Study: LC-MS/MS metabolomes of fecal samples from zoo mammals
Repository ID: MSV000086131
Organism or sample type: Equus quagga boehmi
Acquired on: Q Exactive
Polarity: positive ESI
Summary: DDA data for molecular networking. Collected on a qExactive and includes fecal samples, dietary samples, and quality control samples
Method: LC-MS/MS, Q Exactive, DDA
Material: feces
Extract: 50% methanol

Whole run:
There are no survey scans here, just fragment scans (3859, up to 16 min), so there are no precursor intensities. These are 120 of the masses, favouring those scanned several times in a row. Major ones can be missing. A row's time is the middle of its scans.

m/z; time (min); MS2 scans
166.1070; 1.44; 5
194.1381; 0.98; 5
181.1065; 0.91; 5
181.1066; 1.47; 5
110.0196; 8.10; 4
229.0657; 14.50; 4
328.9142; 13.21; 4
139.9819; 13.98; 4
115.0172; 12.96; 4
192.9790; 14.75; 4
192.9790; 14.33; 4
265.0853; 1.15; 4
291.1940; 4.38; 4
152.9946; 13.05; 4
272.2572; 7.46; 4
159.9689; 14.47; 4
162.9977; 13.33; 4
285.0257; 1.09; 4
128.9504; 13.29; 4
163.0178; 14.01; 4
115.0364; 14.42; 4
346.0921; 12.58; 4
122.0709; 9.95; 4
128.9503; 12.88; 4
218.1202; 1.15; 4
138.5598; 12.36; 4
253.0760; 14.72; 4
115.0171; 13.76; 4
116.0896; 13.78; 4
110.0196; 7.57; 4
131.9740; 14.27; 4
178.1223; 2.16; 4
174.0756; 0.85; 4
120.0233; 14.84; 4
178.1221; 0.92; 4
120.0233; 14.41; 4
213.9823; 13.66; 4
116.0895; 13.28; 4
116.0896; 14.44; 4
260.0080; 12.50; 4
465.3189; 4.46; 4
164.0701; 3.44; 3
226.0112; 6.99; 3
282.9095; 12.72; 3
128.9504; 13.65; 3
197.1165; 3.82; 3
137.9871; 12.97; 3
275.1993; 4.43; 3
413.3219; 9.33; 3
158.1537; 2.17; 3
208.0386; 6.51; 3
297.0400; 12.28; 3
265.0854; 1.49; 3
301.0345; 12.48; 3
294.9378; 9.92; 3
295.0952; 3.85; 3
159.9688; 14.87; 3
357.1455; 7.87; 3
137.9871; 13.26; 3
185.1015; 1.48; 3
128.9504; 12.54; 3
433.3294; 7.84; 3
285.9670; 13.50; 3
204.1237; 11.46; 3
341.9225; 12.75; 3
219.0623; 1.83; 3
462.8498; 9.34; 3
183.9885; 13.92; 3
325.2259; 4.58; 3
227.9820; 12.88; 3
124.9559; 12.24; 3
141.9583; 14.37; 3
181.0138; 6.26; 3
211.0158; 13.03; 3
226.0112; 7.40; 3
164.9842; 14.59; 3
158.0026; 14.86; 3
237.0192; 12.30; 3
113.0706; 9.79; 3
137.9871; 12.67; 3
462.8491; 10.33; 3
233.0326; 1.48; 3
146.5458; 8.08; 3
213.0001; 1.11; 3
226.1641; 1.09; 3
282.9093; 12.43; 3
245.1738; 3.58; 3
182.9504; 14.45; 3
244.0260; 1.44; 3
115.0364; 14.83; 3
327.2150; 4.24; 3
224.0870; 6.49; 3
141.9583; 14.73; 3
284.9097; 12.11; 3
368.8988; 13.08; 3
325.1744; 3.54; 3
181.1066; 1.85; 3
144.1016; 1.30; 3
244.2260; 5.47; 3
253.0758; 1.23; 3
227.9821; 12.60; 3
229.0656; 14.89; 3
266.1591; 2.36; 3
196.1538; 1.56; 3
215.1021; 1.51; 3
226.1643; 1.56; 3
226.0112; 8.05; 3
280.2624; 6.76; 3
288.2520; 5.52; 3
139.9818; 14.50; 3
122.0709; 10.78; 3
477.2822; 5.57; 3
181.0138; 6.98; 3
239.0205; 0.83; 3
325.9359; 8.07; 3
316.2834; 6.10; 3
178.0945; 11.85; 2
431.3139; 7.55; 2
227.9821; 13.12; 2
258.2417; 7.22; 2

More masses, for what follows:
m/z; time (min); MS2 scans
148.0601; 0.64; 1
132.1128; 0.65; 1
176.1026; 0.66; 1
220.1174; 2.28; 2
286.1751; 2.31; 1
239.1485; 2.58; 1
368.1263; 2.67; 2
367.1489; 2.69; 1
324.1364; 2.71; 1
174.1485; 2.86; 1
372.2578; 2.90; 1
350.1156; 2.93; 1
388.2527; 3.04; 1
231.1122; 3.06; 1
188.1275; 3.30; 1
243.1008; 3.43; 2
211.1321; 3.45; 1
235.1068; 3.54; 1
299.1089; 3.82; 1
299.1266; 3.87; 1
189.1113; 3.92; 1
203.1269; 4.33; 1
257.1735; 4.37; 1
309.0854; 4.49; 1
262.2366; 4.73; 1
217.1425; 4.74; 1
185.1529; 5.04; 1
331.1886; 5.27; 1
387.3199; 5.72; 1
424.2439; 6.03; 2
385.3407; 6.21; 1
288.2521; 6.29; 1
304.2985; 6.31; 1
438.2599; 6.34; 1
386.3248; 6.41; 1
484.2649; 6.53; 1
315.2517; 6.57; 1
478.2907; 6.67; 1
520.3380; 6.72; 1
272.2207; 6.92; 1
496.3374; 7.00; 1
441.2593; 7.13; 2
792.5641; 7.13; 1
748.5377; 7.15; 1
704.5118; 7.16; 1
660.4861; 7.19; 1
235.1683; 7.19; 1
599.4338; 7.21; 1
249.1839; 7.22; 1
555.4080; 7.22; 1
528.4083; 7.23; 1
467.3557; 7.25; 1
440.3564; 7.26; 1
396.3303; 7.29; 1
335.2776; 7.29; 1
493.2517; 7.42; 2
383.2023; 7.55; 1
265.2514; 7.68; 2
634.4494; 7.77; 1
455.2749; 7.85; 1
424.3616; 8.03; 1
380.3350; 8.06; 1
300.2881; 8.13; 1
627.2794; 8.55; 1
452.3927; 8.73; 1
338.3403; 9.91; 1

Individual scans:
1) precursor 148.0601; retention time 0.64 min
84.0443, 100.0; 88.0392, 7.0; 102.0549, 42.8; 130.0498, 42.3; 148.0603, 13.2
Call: Neutral formula C5H9NO4 ([M+H]+); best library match glutamic acid, SMILES NC(CCC(=O)O)C(=O)O. Belongs to Organic acids and derivatives > Carboxylic acids and derivatives.
Annotated peaks: 84.0443 C4H6NO+ (loss of CH2O2 + H2O); 102.0549 C4H8NO2+ (loss of CH2O2); 130.0498 C5H8NO3+ (loss of H2O); 148.0603 precursor

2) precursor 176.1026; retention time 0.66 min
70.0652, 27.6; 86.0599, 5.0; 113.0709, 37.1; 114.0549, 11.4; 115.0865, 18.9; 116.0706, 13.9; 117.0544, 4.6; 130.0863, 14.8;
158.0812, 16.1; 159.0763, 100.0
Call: [M+H]+ of C6H13N3O3. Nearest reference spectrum Citrulline, NC(=O)NCCCC(N)C(=O)O; the fit is partial, so an isomer is as likely.
Annotated peaks: 70.0652 C4H8N+; 86.0599 C4H8NO+ (loss of C2H6N2O2); 113.0709 C5H9N2O+ (loss of CH5NO2); 114.0549 C5H8NO2+ (loss of CH6N2O); 115.0865 C5H11N2O+ (loss of CH3NO2); 116.0706 C5H10NO2+ (loss of CH4N2O); 159.0763 C6H11N2O3+ (loss of NH3)

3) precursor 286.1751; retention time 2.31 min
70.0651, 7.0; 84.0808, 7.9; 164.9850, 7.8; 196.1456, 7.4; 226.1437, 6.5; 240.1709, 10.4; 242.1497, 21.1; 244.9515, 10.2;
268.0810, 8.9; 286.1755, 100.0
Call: [M+H]+ of C13H23N3O4; a weak lead is Ala-Pro-Val, CC(N)C(=O)N1CCCC1C(=O)NC(C(=O)O)C(C)C or something close to it. This scan alone may not settle the call.
Annotated peaks: 70.0651 C4H8N+; 84.0808 C5H10N+; 226.1437 C12H20NO3+ (loss of CH4N2O); 240.1709 C12H22N3O2+ (loss of CH2O2); 242.1497 C11H20N3O3+ (loss of C2H4O); 286.1755 precursor

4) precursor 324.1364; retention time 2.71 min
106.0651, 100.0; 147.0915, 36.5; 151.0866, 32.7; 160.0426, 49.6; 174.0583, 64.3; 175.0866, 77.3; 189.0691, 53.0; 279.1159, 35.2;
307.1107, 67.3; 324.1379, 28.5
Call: Likely CC1(C)SC(CNC(=O)C(N)c2ccccc2)NC1C(=O)O (C15H21N3O3S, [M+H]+). Likely class: Carboxylic acids and derivatives.
Chance of each structure for C15H21N3O3S [M+H]+: 0.71 CC1(C)SC(CNC(=O)C(N)c2ccccc2)NC1C(=O)O; 0.29 other
Annotated peaks: 106.0651 C7H8N+; 147.0915 C9H11N2+; 151.0866 C8H11N2O+; 160.0426 C6H10NO2S+; 174.0583 C7H12NO2S+; 175.0866 C10H11N2O+; 189.0691 C7H13N2O2S+; 279.1159 C14H19N2O2S+ (loss of CH3NO); 307.1107 C15H19N2O3S+ (loss of NH3); 324.1379 precursor

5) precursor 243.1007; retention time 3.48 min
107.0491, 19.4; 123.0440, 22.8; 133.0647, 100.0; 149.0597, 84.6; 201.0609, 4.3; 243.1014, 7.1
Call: Level 3: C15H14O3 | [M+H]+ | Equol or isomer | Oc1ccc(C2COc3cc(O)ccc3C2)cc1.
Annotated peaks: 107.0491 C7H7O+; 123.0440 C7H7O2+; 133.0647 C9H9O+; 149.0597 C9H9O2+ (loss of C6H6O); 243.1014 precursor

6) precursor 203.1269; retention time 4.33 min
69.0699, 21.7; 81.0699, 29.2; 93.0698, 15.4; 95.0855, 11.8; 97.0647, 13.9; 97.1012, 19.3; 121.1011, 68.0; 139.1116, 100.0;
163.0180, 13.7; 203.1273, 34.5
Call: [M+H]+, C10H18O4, O=C(O)CCCCCCCCC(=O)O, Sebacic acid [level 2]. Class: Lipids and lipid-like molecules > Fatty Acyls.
Annotated peaks: 69.0699 C5H9+; 81.0699 C6H9+; 93.0698 C7H9+; 95.0855 C7H11+; 97.0647 C6H9O+; 97.1012 C7H13+; 121.1011 C9H13+; 139.1116 C9H15O+ (loss of CH2O2 + H2O); 203.1273 precursor

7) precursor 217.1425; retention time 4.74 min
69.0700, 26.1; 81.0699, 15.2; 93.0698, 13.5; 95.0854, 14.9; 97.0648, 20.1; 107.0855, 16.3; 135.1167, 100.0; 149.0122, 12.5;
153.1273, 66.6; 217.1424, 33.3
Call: Likely Undecanedioic acid, O=C(O)CCCCCCCCCC(=O)O (C11H20O4, [M+H]+). Likely class: Fatty Acyls.
Chance of each structure for C11H20O4 [M+H]+: 0.78 Undecanedioic acid, O=C(O)CCCCCCCCCC(=O)O; 0.22 other
Annotated peaks: 69.0700 C5H9+; 81.0699 C6H9+; 93.0698 C7H9+; 95.0854 C7H11+; 97.0648 C6H9O+; 107.0855 C8H11+; 135.1167 C10H15+; 153.1273 C10H17O+ (loss of CH2O2 + H2O); 217.1424 precursor

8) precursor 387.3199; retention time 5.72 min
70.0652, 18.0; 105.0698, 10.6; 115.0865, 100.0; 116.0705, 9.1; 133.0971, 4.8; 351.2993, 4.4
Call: [M+H]+ of C21H42N2O4; a weak lead is 3-hydroxyhexadecanoyl ornithine, CCCCCCCCCCCCCC(O)CC(=O)NC(CCCN)C(=O)O or something close to it.
Annotated peaks: 70.0652 C4H8N+; 105.0698 C8H9+; 115.0865 C5H11N2O+; 116.0705 C5H10NO2+; 133.0971 C5H13N2O2+; 351.2993 C21H39N2O2+ (loss of 2 H2O)

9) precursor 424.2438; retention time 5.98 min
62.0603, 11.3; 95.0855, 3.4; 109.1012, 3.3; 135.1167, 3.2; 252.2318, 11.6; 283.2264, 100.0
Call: Fragments are those of a lysophosphatidylethanolamine. Mass fits LPE 14:1, C19H38NO7P, as [M+H]+.
Annotated peaks: 62.0603 C2H8NO+; 252.2318 C16H30NO+; 283.2264 C17H31O3+

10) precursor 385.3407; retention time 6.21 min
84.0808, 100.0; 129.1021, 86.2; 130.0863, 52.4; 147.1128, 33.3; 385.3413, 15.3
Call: Neutral formula C22H44N2O3 ([M+H]+); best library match Lys-C16:0, SMILES CCCCCCCCCCCCCCCC(=O)NC(CCCCN)C(=O)O. Alternative with the same formula: CCCCCCCCCCCCCCCC(=O)NCCCCC(N)C(=O)O. (Organic acids and derivatives / Carboxylic acids and derivatives).
Annotated peaks: 84.0808 C5H10N+; 129.1021 C6H13N2O+; 130.0863 C6H12NO2+; 147.1128 C6H15N2O2+; 385.3413 precursor

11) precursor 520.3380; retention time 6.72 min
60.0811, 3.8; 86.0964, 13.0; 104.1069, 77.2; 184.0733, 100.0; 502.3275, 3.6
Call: [M+H]+ of LPC 18:2, C26H50NO7P (rule-based lipid annotation).
Annotated peaks: 86.0964 C5H12N+; 104.1069 C5H14NO+; 184.0733 C5H15NO4P+

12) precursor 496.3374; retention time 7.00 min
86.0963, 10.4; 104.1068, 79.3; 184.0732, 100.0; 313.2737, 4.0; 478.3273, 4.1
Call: LPC 16:0, C24H50NO7P, [M+H]+; lysophosphatidylcholine by its class-specific fragments.
Annotated peaks: 86.0963 C5H12N+; 104.1068 C5H14NO+; 184.0732 C5H15NO4P+; 478.3273 C24H49NO6P+ (loss of H2O)

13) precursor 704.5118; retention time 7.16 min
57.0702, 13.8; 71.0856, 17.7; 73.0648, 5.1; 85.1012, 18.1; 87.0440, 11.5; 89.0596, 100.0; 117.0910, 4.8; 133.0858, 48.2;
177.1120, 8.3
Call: [M+NH4]+ of C34H70O13; a weak lead is CCCCCCCCCCOCCOCCOCCOCCOCCOCCOCCOCCOCCOCCOCCOCCO or something close to it. Likely class: Organooxygen compounds.
Annotated peaks: 57.0702 C4H9+; 71.0856 C5H11+; 73.0648 C4H9O+; 85.1012 C6H13+; 87.0440 C4H7O2+; 89.0596 C4H9O2+; 117.0910 C6H13O2+; 133.0858 C6H13O3+; 177.1120 C8H17O4+

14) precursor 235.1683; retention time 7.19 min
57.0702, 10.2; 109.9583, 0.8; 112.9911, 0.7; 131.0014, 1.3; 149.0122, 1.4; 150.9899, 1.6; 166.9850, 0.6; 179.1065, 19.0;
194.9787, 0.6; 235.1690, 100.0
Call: Likely 3,5-Ditert-butyl-4-hydroxybenzaldehyde, CC(C)(C)c1cc(C=O)cc(C(C)(C)C)c1O (C15H22O2, [M+H]+).
Chance of each structure for C15H22O2 [M+H]+: 0.87 3,5-Ditert-butyl-4-hydroxybenzaldehyde, CC(C)(C)c1cc(C=O)cc(C(C)(C)C)c1O; 0.06 3,5-Di-tert-butylsalicylaldehyde, CC(C)(C)c1cc(C=O)c(O)c(C(C)(C)C)c1; 0.07 other
Annotated peaks: 57.0702 C4H9+; 179.1065 C11H15O2+ (loss of C4H8); 235.1690 precursor

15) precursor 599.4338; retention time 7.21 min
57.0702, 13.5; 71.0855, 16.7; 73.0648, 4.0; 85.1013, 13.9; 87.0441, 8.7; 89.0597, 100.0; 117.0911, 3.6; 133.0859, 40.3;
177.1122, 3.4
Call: [M+H]+ of C30H62O11; a weak lead is CCCCCCCCCCOCCOCCOCCOCCOCCOCCOCCOCCOCCOCCO or something close to it.
Annotated peaks: 57.0702 C4H9+; 71.0855 C5H11+; 73.0648 C4H9O+; 85.1013 C6H13+; 87.0441 C4H7O2+; 89.0597 C4H9O2+; 133.0859 C6H13O3+

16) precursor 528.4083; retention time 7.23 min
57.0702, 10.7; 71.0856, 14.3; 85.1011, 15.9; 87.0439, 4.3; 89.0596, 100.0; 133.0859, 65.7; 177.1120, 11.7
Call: Likely CCCCCCCCCCOCCOCCOCCOCCOCCOCCOCCOCCO or a close isomer (C26H54O9, [M+NH4]+). Likely class: Organooxygen compounds.
Annotated peaks: 57.0702 C4H9+; 71.0856 C5H11+; 85.1011 C6H13+; 87.0439 C4H7O2+; 89.0596 C4H9O2+; 133.0859 C6H13O3+; 177.1120 C8H17O4+

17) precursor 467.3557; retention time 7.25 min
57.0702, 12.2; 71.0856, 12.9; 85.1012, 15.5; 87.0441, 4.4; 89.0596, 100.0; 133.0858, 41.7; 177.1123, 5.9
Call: [M+H]+ of C24H50O8; a weak lead is CCCCCCCCCCOCCOCCOCCOCCOCCOCCOCCO or something close to it. Likely class: Organooxygen compounds.
Annotated peaks: 57.0702 C4H9+; 71.0856 C5H11+; 85.1012 C6H13+; 87.0441 C4H7O2+; 89.0596 C4H9O2+; 133.0858 C6H13O3+; 177.1123 C8H17O4+

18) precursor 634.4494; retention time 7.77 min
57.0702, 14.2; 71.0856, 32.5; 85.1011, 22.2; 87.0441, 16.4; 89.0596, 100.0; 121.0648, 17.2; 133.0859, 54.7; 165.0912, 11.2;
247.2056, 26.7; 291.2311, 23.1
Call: Putatively Nonoxynol-9 (C33H60O10, [M+NH4]+): CCCCCCCCCc1ccc(OCCOCCOCCOCCOCCOCCOCCOCCOCCO)cc1.
Annotated peaks: 57.0702 C4H9+; 71.0856 C5H11+; 85.1011 C6H13+; 87.0441 C4H7O2+; 89.0596 C4H9O2+; 121.0648 C8H9O+; 133.0859 C6H13O3+; 165.0912 C10H13O2+; 247.2056 C17H27O+; 291.2311 C19H31O2+

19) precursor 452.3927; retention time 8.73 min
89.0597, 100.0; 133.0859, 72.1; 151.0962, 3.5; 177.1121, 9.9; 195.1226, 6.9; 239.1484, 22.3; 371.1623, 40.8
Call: Likely CCCCCCCCCCCCCCOCCOCCOCCOCCOCCO or a close isomer (C24H50O6, [M+NH4]+). Likely class: Organooxygen compounds.
Annotated peaks: 195.1226 C8H19O5+; 239.1484 C10H23O6+

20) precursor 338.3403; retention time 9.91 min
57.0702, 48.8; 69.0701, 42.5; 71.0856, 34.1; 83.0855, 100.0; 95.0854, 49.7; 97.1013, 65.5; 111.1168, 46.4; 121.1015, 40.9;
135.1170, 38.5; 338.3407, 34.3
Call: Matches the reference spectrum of FA 22:1 amide: C22H43NO, ion [M+H]+. Double-bond position and branching are not determined.
Annotated peaks: 57.0702 C4H9+; 69.0701 C5H9+; 71.0856 C5H11+; 83.0855 C6H11+; 95.0854 C7H11+; 97.1013 C7H13+; 111.1168 C8H15+; 121.1015 C9H13+; 135.1170 C10H15+; 338.3407 precursor

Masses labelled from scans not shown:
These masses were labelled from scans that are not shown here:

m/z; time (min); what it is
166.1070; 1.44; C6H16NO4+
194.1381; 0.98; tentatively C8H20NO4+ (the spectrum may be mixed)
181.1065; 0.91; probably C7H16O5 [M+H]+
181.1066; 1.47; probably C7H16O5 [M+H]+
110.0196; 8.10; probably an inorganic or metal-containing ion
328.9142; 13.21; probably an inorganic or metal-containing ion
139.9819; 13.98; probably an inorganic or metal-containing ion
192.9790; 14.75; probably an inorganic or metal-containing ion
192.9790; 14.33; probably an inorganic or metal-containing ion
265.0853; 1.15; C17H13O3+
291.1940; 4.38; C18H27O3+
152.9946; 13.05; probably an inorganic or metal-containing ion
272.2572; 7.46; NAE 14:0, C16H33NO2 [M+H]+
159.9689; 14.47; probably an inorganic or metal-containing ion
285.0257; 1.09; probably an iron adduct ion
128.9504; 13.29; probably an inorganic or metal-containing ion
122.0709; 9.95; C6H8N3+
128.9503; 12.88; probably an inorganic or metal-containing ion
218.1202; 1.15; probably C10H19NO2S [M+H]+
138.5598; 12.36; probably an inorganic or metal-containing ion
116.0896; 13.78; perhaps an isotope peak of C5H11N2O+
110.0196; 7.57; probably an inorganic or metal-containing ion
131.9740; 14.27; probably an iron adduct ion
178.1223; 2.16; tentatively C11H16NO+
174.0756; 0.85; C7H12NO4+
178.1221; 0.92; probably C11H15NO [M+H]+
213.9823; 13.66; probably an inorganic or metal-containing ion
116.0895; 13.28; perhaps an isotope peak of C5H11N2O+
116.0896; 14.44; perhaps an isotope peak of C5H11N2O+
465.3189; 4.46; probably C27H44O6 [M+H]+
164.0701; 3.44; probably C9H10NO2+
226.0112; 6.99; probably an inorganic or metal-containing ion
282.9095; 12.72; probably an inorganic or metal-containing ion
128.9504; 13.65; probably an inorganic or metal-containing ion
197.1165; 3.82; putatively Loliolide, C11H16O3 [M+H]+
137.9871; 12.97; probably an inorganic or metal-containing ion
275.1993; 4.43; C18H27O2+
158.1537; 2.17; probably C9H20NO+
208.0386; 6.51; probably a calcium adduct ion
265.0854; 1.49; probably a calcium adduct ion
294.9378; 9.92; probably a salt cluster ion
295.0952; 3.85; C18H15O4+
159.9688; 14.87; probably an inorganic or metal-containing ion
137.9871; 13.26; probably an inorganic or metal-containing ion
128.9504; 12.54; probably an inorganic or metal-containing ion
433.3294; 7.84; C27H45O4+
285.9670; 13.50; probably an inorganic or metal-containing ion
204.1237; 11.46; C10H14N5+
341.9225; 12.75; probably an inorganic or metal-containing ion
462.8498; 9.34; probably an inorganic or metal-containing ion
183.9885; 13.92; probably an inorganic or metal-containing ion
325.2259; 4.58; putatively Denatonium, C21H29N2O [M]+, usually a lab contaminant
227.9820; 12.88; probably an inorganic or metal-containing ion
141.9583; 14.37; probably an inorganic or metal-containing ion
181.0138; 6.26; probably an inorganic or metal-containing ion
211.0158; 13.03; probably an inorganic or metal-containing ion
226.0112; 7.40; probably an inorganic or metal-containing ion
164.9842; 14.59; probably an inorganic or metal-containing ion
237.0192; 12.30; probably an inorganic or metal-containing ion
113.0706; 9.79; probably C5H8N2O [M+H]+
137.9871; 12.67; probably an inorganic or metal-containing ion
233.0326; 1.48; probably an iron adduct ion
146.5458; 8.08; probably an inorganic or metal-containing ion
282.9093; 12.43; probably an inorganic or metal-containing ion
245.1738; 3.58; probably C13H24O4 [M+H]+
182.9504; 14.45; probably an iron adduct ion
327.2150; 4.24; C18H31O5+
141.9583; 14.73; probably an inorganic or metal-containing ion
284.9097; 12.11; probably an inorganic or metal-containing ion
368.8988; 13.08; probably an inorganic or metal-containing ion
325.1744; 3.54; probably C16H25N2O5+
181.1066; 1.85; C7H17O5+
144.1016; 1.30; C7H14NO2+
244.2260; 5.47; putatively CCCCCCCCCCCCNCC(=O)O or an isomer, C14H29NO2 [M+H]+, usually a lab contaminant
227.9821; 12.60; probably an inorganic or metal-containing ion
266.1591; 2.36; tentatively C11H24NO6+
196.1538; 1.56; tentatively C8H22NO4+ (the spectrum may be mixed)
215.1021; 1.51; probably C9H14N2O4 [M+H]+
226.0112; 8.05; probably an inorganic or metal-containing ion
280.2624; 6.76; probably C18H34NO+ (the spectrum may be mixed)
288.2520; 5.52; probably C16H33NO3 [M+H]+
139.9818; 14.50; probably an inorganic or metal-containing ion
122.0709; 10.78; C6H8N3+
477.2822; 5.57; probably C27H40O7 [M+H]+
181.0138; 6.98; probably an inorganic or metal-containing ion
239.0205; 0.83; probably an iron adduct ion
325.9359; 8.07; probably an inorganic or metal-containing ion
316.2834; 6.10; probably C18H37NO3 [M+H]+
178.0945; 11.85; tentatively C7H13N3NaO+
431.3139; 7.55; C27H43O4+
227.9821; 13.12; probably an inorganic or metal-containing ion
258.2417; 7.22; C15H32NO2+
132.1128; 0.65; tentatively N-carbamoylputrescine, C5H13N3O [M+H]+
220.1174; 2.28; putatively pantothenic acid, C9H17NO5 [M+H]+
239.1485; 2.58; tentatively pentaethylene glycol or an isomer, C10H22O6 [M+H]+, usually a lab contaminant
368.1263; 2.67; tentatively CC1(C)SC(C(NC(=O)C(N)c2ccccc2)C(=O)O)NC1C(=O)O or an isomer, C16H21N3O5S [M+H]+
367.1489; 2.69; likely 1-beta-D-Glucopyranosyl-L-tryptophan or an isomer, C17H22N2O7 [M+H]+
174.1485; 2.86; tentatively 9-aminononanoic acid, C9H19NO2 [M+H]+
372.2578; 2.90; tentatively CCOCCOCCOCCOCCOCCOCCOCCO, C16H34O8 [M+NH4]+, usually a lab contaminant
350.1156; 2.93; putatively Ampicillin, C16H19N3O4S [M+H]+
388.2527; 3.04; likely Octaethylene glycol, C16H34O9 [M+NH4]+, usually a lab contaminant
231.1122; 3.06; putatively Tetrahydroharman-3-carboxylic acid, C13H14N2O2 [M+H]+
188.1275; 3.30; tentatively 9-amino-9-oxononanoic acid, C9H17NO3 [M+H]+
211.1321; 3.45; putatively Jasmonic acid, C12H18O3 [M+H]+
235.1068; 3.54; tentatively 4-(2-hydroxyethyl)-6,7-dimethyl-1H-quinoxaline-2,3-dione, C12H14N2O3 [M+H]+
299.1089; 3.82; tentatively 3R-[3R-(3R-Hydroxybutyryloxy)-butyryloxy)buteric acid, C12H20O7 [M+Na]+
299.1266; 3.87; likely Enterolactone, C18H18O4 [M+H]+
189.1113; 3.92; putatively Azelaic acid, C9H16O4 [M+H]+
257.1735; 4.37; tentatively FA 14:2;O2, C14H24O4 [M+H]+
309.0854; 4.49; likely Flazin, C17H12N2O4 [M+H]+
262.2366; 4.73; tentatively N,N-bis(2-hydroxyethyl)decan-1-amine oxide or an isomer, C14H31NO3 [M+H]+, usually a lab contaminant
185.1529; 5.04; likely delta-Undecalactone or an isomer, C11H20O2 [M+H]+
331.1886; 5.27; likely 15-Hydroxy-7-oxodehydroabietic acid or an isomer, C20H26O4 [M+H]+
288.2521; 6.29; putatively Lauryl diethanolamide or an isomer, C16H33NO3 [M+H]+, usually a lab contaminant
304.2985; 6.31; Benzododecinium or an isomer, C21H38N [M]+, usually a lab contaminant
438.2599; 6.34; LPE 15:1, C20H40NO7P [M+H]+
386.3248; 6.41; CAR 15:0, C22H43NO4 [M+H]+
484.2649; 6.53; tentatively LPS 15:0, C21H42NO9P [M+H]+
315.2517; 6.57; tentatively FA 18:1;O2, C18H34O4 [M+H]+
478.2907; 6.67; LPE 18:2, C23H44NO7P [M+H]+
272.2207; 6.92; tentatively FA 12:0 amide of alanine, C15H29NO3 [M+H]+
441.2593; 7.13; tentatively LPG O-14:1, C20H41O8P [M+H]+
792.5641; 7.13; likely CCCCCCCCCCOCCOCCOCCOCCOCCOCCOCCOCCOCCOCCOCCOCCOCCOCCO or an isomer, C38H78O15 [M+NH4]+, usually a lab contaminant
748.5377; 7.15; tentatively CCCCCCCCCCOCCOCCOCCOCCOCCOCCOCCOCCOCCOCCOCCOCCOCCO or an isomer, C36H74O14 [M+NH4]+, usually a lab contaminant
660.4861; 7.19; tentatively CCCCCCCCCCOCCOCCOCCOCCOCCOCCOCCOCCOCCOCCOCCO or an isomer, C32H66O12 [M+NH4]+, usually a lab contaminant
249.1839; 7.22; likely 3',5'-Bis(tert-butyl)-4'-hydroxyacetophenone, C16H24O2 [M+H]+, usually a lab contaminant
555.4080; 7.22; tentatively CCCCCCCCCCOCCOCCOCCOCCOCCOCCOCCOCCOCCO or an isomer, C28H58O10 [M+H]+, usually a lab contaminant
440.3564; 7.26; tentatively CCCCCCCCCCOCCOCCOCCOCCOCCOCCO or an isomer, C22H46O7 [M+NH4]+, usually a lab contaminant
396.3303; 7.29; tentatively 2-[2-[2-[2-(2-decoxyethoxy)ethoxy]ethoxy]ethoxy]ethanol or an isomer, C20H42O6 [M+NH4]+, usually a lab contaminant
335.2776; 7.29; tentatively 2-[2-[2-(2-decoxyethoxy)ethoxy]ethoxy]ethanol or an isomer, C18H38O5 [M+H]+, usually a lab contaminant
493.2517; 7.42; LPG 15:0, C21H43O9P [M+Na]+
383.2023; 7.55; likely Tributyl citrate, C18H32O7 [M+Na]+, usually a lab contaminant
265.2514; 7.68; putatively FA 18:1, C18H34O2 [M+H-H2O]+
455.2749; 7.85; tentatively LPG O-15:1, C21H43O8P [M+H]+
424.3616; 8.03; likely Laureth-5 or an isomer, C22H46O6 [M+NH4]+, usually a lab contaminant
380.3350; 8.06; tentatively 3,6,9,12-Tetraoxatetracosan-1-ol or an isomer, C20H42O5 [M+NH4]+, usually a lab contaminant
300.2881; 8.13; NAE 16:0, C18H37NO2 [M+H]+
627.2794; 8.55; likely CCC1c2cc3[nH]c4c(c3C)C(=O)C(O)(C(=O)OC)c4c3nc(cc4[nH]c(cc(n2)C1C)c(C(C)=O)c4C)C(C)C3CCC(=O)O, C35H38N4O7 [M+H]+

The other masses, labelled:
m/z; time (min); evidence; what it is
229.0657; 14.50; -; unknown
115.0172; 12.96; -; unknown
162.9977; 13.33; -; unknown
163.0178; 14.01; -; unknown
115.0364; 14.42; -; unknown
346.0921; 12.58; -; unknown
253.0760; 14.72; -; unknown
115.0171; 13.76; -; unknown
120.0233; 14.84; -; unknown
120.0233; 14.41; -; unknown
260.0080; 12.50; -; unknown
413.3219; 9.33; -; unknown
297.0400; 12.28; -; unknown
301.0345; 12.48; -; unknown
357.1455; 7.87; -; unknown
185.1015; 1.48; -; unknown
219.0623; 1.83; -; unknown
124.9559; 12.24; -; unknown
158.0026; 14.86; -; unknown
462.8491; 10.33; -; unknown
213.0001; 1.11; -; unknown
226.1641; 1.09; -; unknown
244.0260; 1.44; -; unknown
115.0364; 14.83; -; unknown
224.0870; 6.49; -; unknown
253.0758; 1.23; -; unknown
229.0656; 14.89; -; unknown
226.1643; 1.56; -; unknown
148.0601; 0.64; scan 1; putatively glutamic acid, C5H9NO4 [M+H]+
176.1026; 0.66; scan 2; tentatively Citrulline or an isomer, C6H13N3O3 [M+H]+
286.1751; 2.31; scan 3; tentatively Ala-Pro-Val or an isomer, C13H23N3O4 [M+H]+
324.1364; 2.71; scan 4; likely CC1(C)SC(CNC(=O)C(N)c2ccccc2)NC1C(=O)O, C15H21N3O3S [M+H]+
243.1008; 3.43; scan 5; tentatively Equol or an isomer, C15H14O3 [M+H]+
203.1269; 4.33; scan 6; putatively Sebacic acid, C10H18O4 [M+H]+
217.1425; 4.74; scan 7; likely Undecanedioic acid, C11H20O4 [M+H]+
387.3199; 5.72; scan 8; tentatively 3-hydroxyhexadecanoyl ornithine or an isomer, C21H42N2O4 [M+H]+
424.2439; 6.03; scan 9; LPE 14:1, C19H38NO7P [M+H]+
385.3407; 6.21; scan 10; putatively Lys-C16:0 or an isomer, C22H44N2O3 [M+H]+
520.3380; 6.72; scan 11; LPC 18:2, C26H50NO7P [M+H]+
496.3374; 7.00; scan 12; LPC 16:0, C24H50NO7P [M+H]+
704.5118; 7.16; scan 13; tentatively CCCCCCCCCCOCCOCCOCCOCCOCCOCCOCCOCCOCCOCCOCCOCCO or an isomer, C34H70O13 [M+NH4]+, usually a lab contaminant
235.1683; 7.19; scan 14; likely 3,5-Ditert-butyl-4-hydroxybenzaldehyde, C15H22O2 [M+H]+, usually a lab contaminant
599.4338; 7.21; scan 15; tentatively CCCCCCCCCCOCCOCCOCCOCCOCCOCCOCCOCCOCCOCCO or an isomer, C30H62O11 [M+H]+, usually a lab contaminant
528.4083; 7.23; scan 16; likely CCCCCCCCCCOCCOCCOCCOCCOCCOCCOCCOCCO or an isomer, C26H54O9 [M+NH4]+, usually a lab contaminant
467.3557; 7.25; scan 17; tentatively CCCCCCCCCCOCCOCCOCCOCCOCCOCCOCCO or an isomer, C24H50O8 [M+H]+, usually a lab contaminant
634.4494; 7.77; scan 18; putatively Nonoxynol-9, C33H60O10 [M+NH4]+, usually a lab contaminant
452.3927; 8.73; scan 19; likely CCCCCCCCCCCCCCOCCOCCOCCOCCOCCO or an isomer, C24H50O6 [M+NH4]+, usually a lab contaminant
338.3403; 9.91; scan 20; putatively FA 22:1 amide, C22H43NO [M+H]+, usually a lab contaminant

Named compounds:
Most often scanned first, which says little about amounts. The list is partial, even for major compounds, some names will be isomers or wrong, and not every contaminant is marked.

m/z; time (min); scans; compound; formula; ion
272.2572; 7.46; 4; NAE 14:0; C16H33NO2; [M+H]+
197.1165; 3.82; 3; putatively Loliolide; C11H16O3; [M+H]+
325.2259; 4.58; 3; putatively Denatonium, usually a lab contaminant; C21H29N2O; [M]+
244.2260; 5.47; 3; putatively CCCCCCCCCCCCNCC(=O)O or an isomer, usually a lab contaminant; C14H29NO2; [M+H]+
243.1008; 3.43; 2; tentatively Equol or an isomer; C15H14O3; [M+H]+
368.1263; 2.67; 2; tentatively CC1(C)SC(C(NC(=O)C(N)c2ccccc2)C(=O)O)NC1C(=O)O or an isomer; C16H21N3O5S; [M+H]+
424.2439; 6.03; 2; LPE 14:1; C19H38NO7P; [M+H]+
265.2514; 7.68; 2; putatively FA 18:1; C18H34O2; [M+H-H2O]+
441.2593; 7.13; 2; tentatively LPG O-14:1; C20H41O8P; [M+H]+
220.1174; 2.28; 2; putatively pantothenic acid; C9H17NO5; [M+H]+
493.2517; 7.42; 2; LPG 15:0; C21H43O9P; [M+Na]+
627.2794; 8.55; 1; likely CCC1c2cc3[nH]c4c(c3C)C(=O)C(O)(C(=O)OC)c4c3nc(cc4[nH]c(cc(n2)C1C)c(C(C)=O)c4C)C(C)C3CCC(=O)O; C35H38N4O7; [M+H]+
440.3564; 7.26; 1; tentatively CCCCCCCCCCOCCOCCOCCOCCOCCOCCO or an isomer, usually a lab contaminant; C22H46O7; [M+NH4]+
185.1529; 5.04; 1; likely delta-Undecalactone or an isomer; C11H20O2; [M+H]+
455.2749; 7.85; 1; tentatively LPG O-15:1; C21H43O8P; [M+H]+
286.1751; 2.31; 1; tentatively Ala-Pro-Val or an isomer; C13H23N3O4; [M+H]+
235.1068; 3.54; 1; tentatively 4-(2-hydroxyethyl)-6,7-dimethyl-1H-quinoxaline-2,3-dione; C12H14N2O3; [M+H]+
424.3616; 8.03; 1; likely Laureth-5 or an isomer, usually a lab contaminant; C22H46O6; [M+NH4]+
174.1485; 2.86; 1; tentatively 9-aminononanoic acid; C9H19NO2; [M+H]+
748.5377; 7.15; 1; tentatively CCCCCCCCCCOCCOCCOCCOCCOCCOCCOCCOCCOCCOCCOCCOCCOCCO or an isomer, usually a lab contaminant; C36H74O14; [M+NH4]+
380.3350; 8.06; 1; tentatively 3,6,9,12-Tetraoxatetracosan-1-ol or an isomer, usually a lab contaminant; C20H42O5; [M+NH4]+
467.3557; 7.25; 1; tentatively CCCCCCCCCCOCCOCCOCCOCCOCCOCCOCCO or an isomer, usually a lab contaminant; C24H50O8; [M+H]+
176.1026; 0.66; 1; tentatively Citrulline or an isomer; C6H13N3O3; [M+H]+
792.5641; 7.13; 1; likely CCCCCCCCCCOCCOCCOCCOCCOCCOCCOCCOCCOCCOCCOCCOCCOCCOCCO or an isomer, usually a lab contaminant; C38H78O15; [M+NH4]+
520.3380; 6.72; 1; LPC 18:2; C26H50NO7P; [M+H]+
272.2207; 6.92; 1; tentatively FA 12:0 amide of alanine; C15H29NO3; [M+H]+
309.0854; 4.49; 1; likely Flazin; C17H12N2O4; [M+H]+
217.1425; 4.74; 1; likely Undecanedioic acid; C11H20O4; [M+H]+
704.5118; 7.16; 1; tentatively CCCCCCCCCCOCCOCCOCCOCCOCCOCCOCCOCCOCCOCCOCCOCCO or an isomer, usually a lab contaminant; C34H70O13; [M+NH4]+
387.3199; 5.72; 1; tentatively 3-hydroxyhexadecanoyl ornithine or an isomer; C21H42N2O4; [M+H]+
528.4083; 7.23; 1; likely CCCCCCCCCCOCCOCCOCCOCCOCCOCCOCCOCCO or an isomer, usually a lab contaminant; C26H54O9; [M+NH4]+
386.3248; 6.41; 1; CAR 15:0; C22H43NO4; [M+H]+
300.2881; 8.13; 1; NAE 16:0; C18H37NO2; [M+H]+
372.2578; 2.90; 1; tentatively CCOCCOCCOCCOCCOCCOCCOCCO, usually a lab contaminant; C16H34O8; [M+NH4]+
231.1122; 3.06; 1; putatively Tetrahydroharman-3-carboxylic acid; C13H14N2O2; [M+H]+
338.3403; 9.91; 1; putatively FA 22:1 amide, usually a lab contaminant; C22H43NO; [M+H]+
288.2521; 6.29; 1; putatively Lauryl diethanolamide or an isomer, usually a lab contaminant; C16H33NO3; [M+H]+
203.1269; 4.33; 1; putatively Sebacic acid; C10H18O4; [M+H]+
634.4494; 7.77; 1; putatively Nonoxynol-9, usually a lab contaminant; C33H60O10; [M+NH4]+
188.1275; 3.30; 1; tentatively 9-amino-9-oxononanoic acid; C9H17NO3; [M+H]+
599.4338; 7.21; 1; tentatively CCCCCCCCCCOCCOCCOCCOCCOCCOCCOCCOCCOCCOCCO or an isomer, usually a lab contaminant; C30H62O11; [M+H]+
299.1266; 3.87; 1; likely Enterolactone; C18H18O4; [M+H]+
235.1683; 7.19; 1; likely 3,5-Ditert-butyl-4-hydroxybenzaldehyde, usually a lab contaminant; C15H22O2; [M+H]+
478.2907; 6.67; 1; LPE 18:2; C23H44NO7P; [M+H]+
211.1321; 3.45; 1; putatively Jasmonic acid; C12H18O3; [M+H]+
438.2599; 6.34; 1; LPE 15:1; C20H40NO7P; [M+H]+
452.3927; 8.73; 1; likely CCCCCCCCCCCCCCOCCOCCOCCOCCOCCO or an isomer, usually a lab contaminant; C24H50O6; [M+NH4]+
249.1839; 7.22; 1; likely 3',5'-Bis(tert-butyl)-4'-hydroxyacetophenone, usually a lab contaminant; C16H24O2; [M+H]+
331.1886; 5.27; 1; likely 15-Hydroxy-7-oxodehydroabietic acid or an isomer; C20H26O4; [M+H]+
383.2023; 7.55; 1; likely Tributyl citrate, usually a lab contaminant; C18H32O7; [M+Na]+
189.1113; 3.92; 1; putatively Azelaic acid; C9H16O4; [M+H]+
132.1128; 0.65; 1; tentatively N-carbamoylputrescine; C5H13N3O; [M+H]+
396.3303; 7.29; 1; tentatively 2-[2-[2-[2-(2-decoxyethoxy)ethoxy]ethoxy]ethoxy]ethanol or an isomer, usually a lab contaminant; C20H42O6; [M+NH4]+
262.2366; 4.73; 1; tentatively N,N-bis(2-hydroxyethyl)decan-1-amine oxide or an isomer, usually a lab contaminant; C14H31NO3; [M+H]+
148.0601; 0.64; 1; putatively glutamic acid; C5H9NO4; [M+H]+
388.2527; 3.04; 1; likely Octaethylene glycol, usually a lab contaminant; C16H34O9; [M+NH4]+
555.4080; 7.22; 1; tentatively CCCCCCCCCCOCCOCCOCCOCCOCCOCCOCCOCCOCCO or an isomer, usually a lab contaminant; C28H58O10; [M+H]+
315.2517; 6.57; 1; tentatively FA 18:1;O2; C18H34O4; [M+H]+
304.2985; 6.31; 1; Benzododecinium or an isomer, usually a lab contaminant; C21H38N; [M]+
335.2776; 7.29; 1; tentatively 2-[2-[2-(2-decoxyethoxy)ethoxy]ethoxy]ethanol or an isomer, usually a lab contaminant; C18H38O5; [M+H]+
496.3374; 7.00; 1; LPC 16:0; C24H50NO7P; [M+H]+
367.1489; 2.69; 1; likely 1-beta-D-Glucopyranosyl-L-tryptophan or an isomer; C17H22N2O7; [M+H]+
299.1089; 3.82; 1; tentatively 3R-[3R-(3R-Hydroxybutyryloxy)-butyryloxy)buteric acid; C12H20O7; [M+Na]+
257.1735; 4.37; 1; tentatively FA 14:2;O2; C14H24O4; [M+H]+
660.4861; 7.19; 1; tentatively CCCCCCCCCCOCCOCCOCCOCCOCCOCCOCCOCCOCCOCCOCCO or an isomer, usually a lab contaminant; C32H66O12; [M+NH4]+
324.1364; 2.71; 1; likely CC1(C)SC(CNC(=O)C(N)c2ccccc2)NC1C(=O)O; C15H21N3O3S; [M+H]+
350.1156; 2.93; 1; putatively Ampicillin; C16H19N3O4S; [M+H]+
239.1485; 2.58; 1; tentatively pentaethylene glycol or an isomer, usually a lab contaminant; C10H22O6; [M+H]+
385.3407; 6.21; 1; putatively Lys-C16:0 or an isomer; C22H44N2O3; [M+H]+
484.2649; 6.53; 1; tentatively LPS 15:0; C21H42NO9P; [M+H]+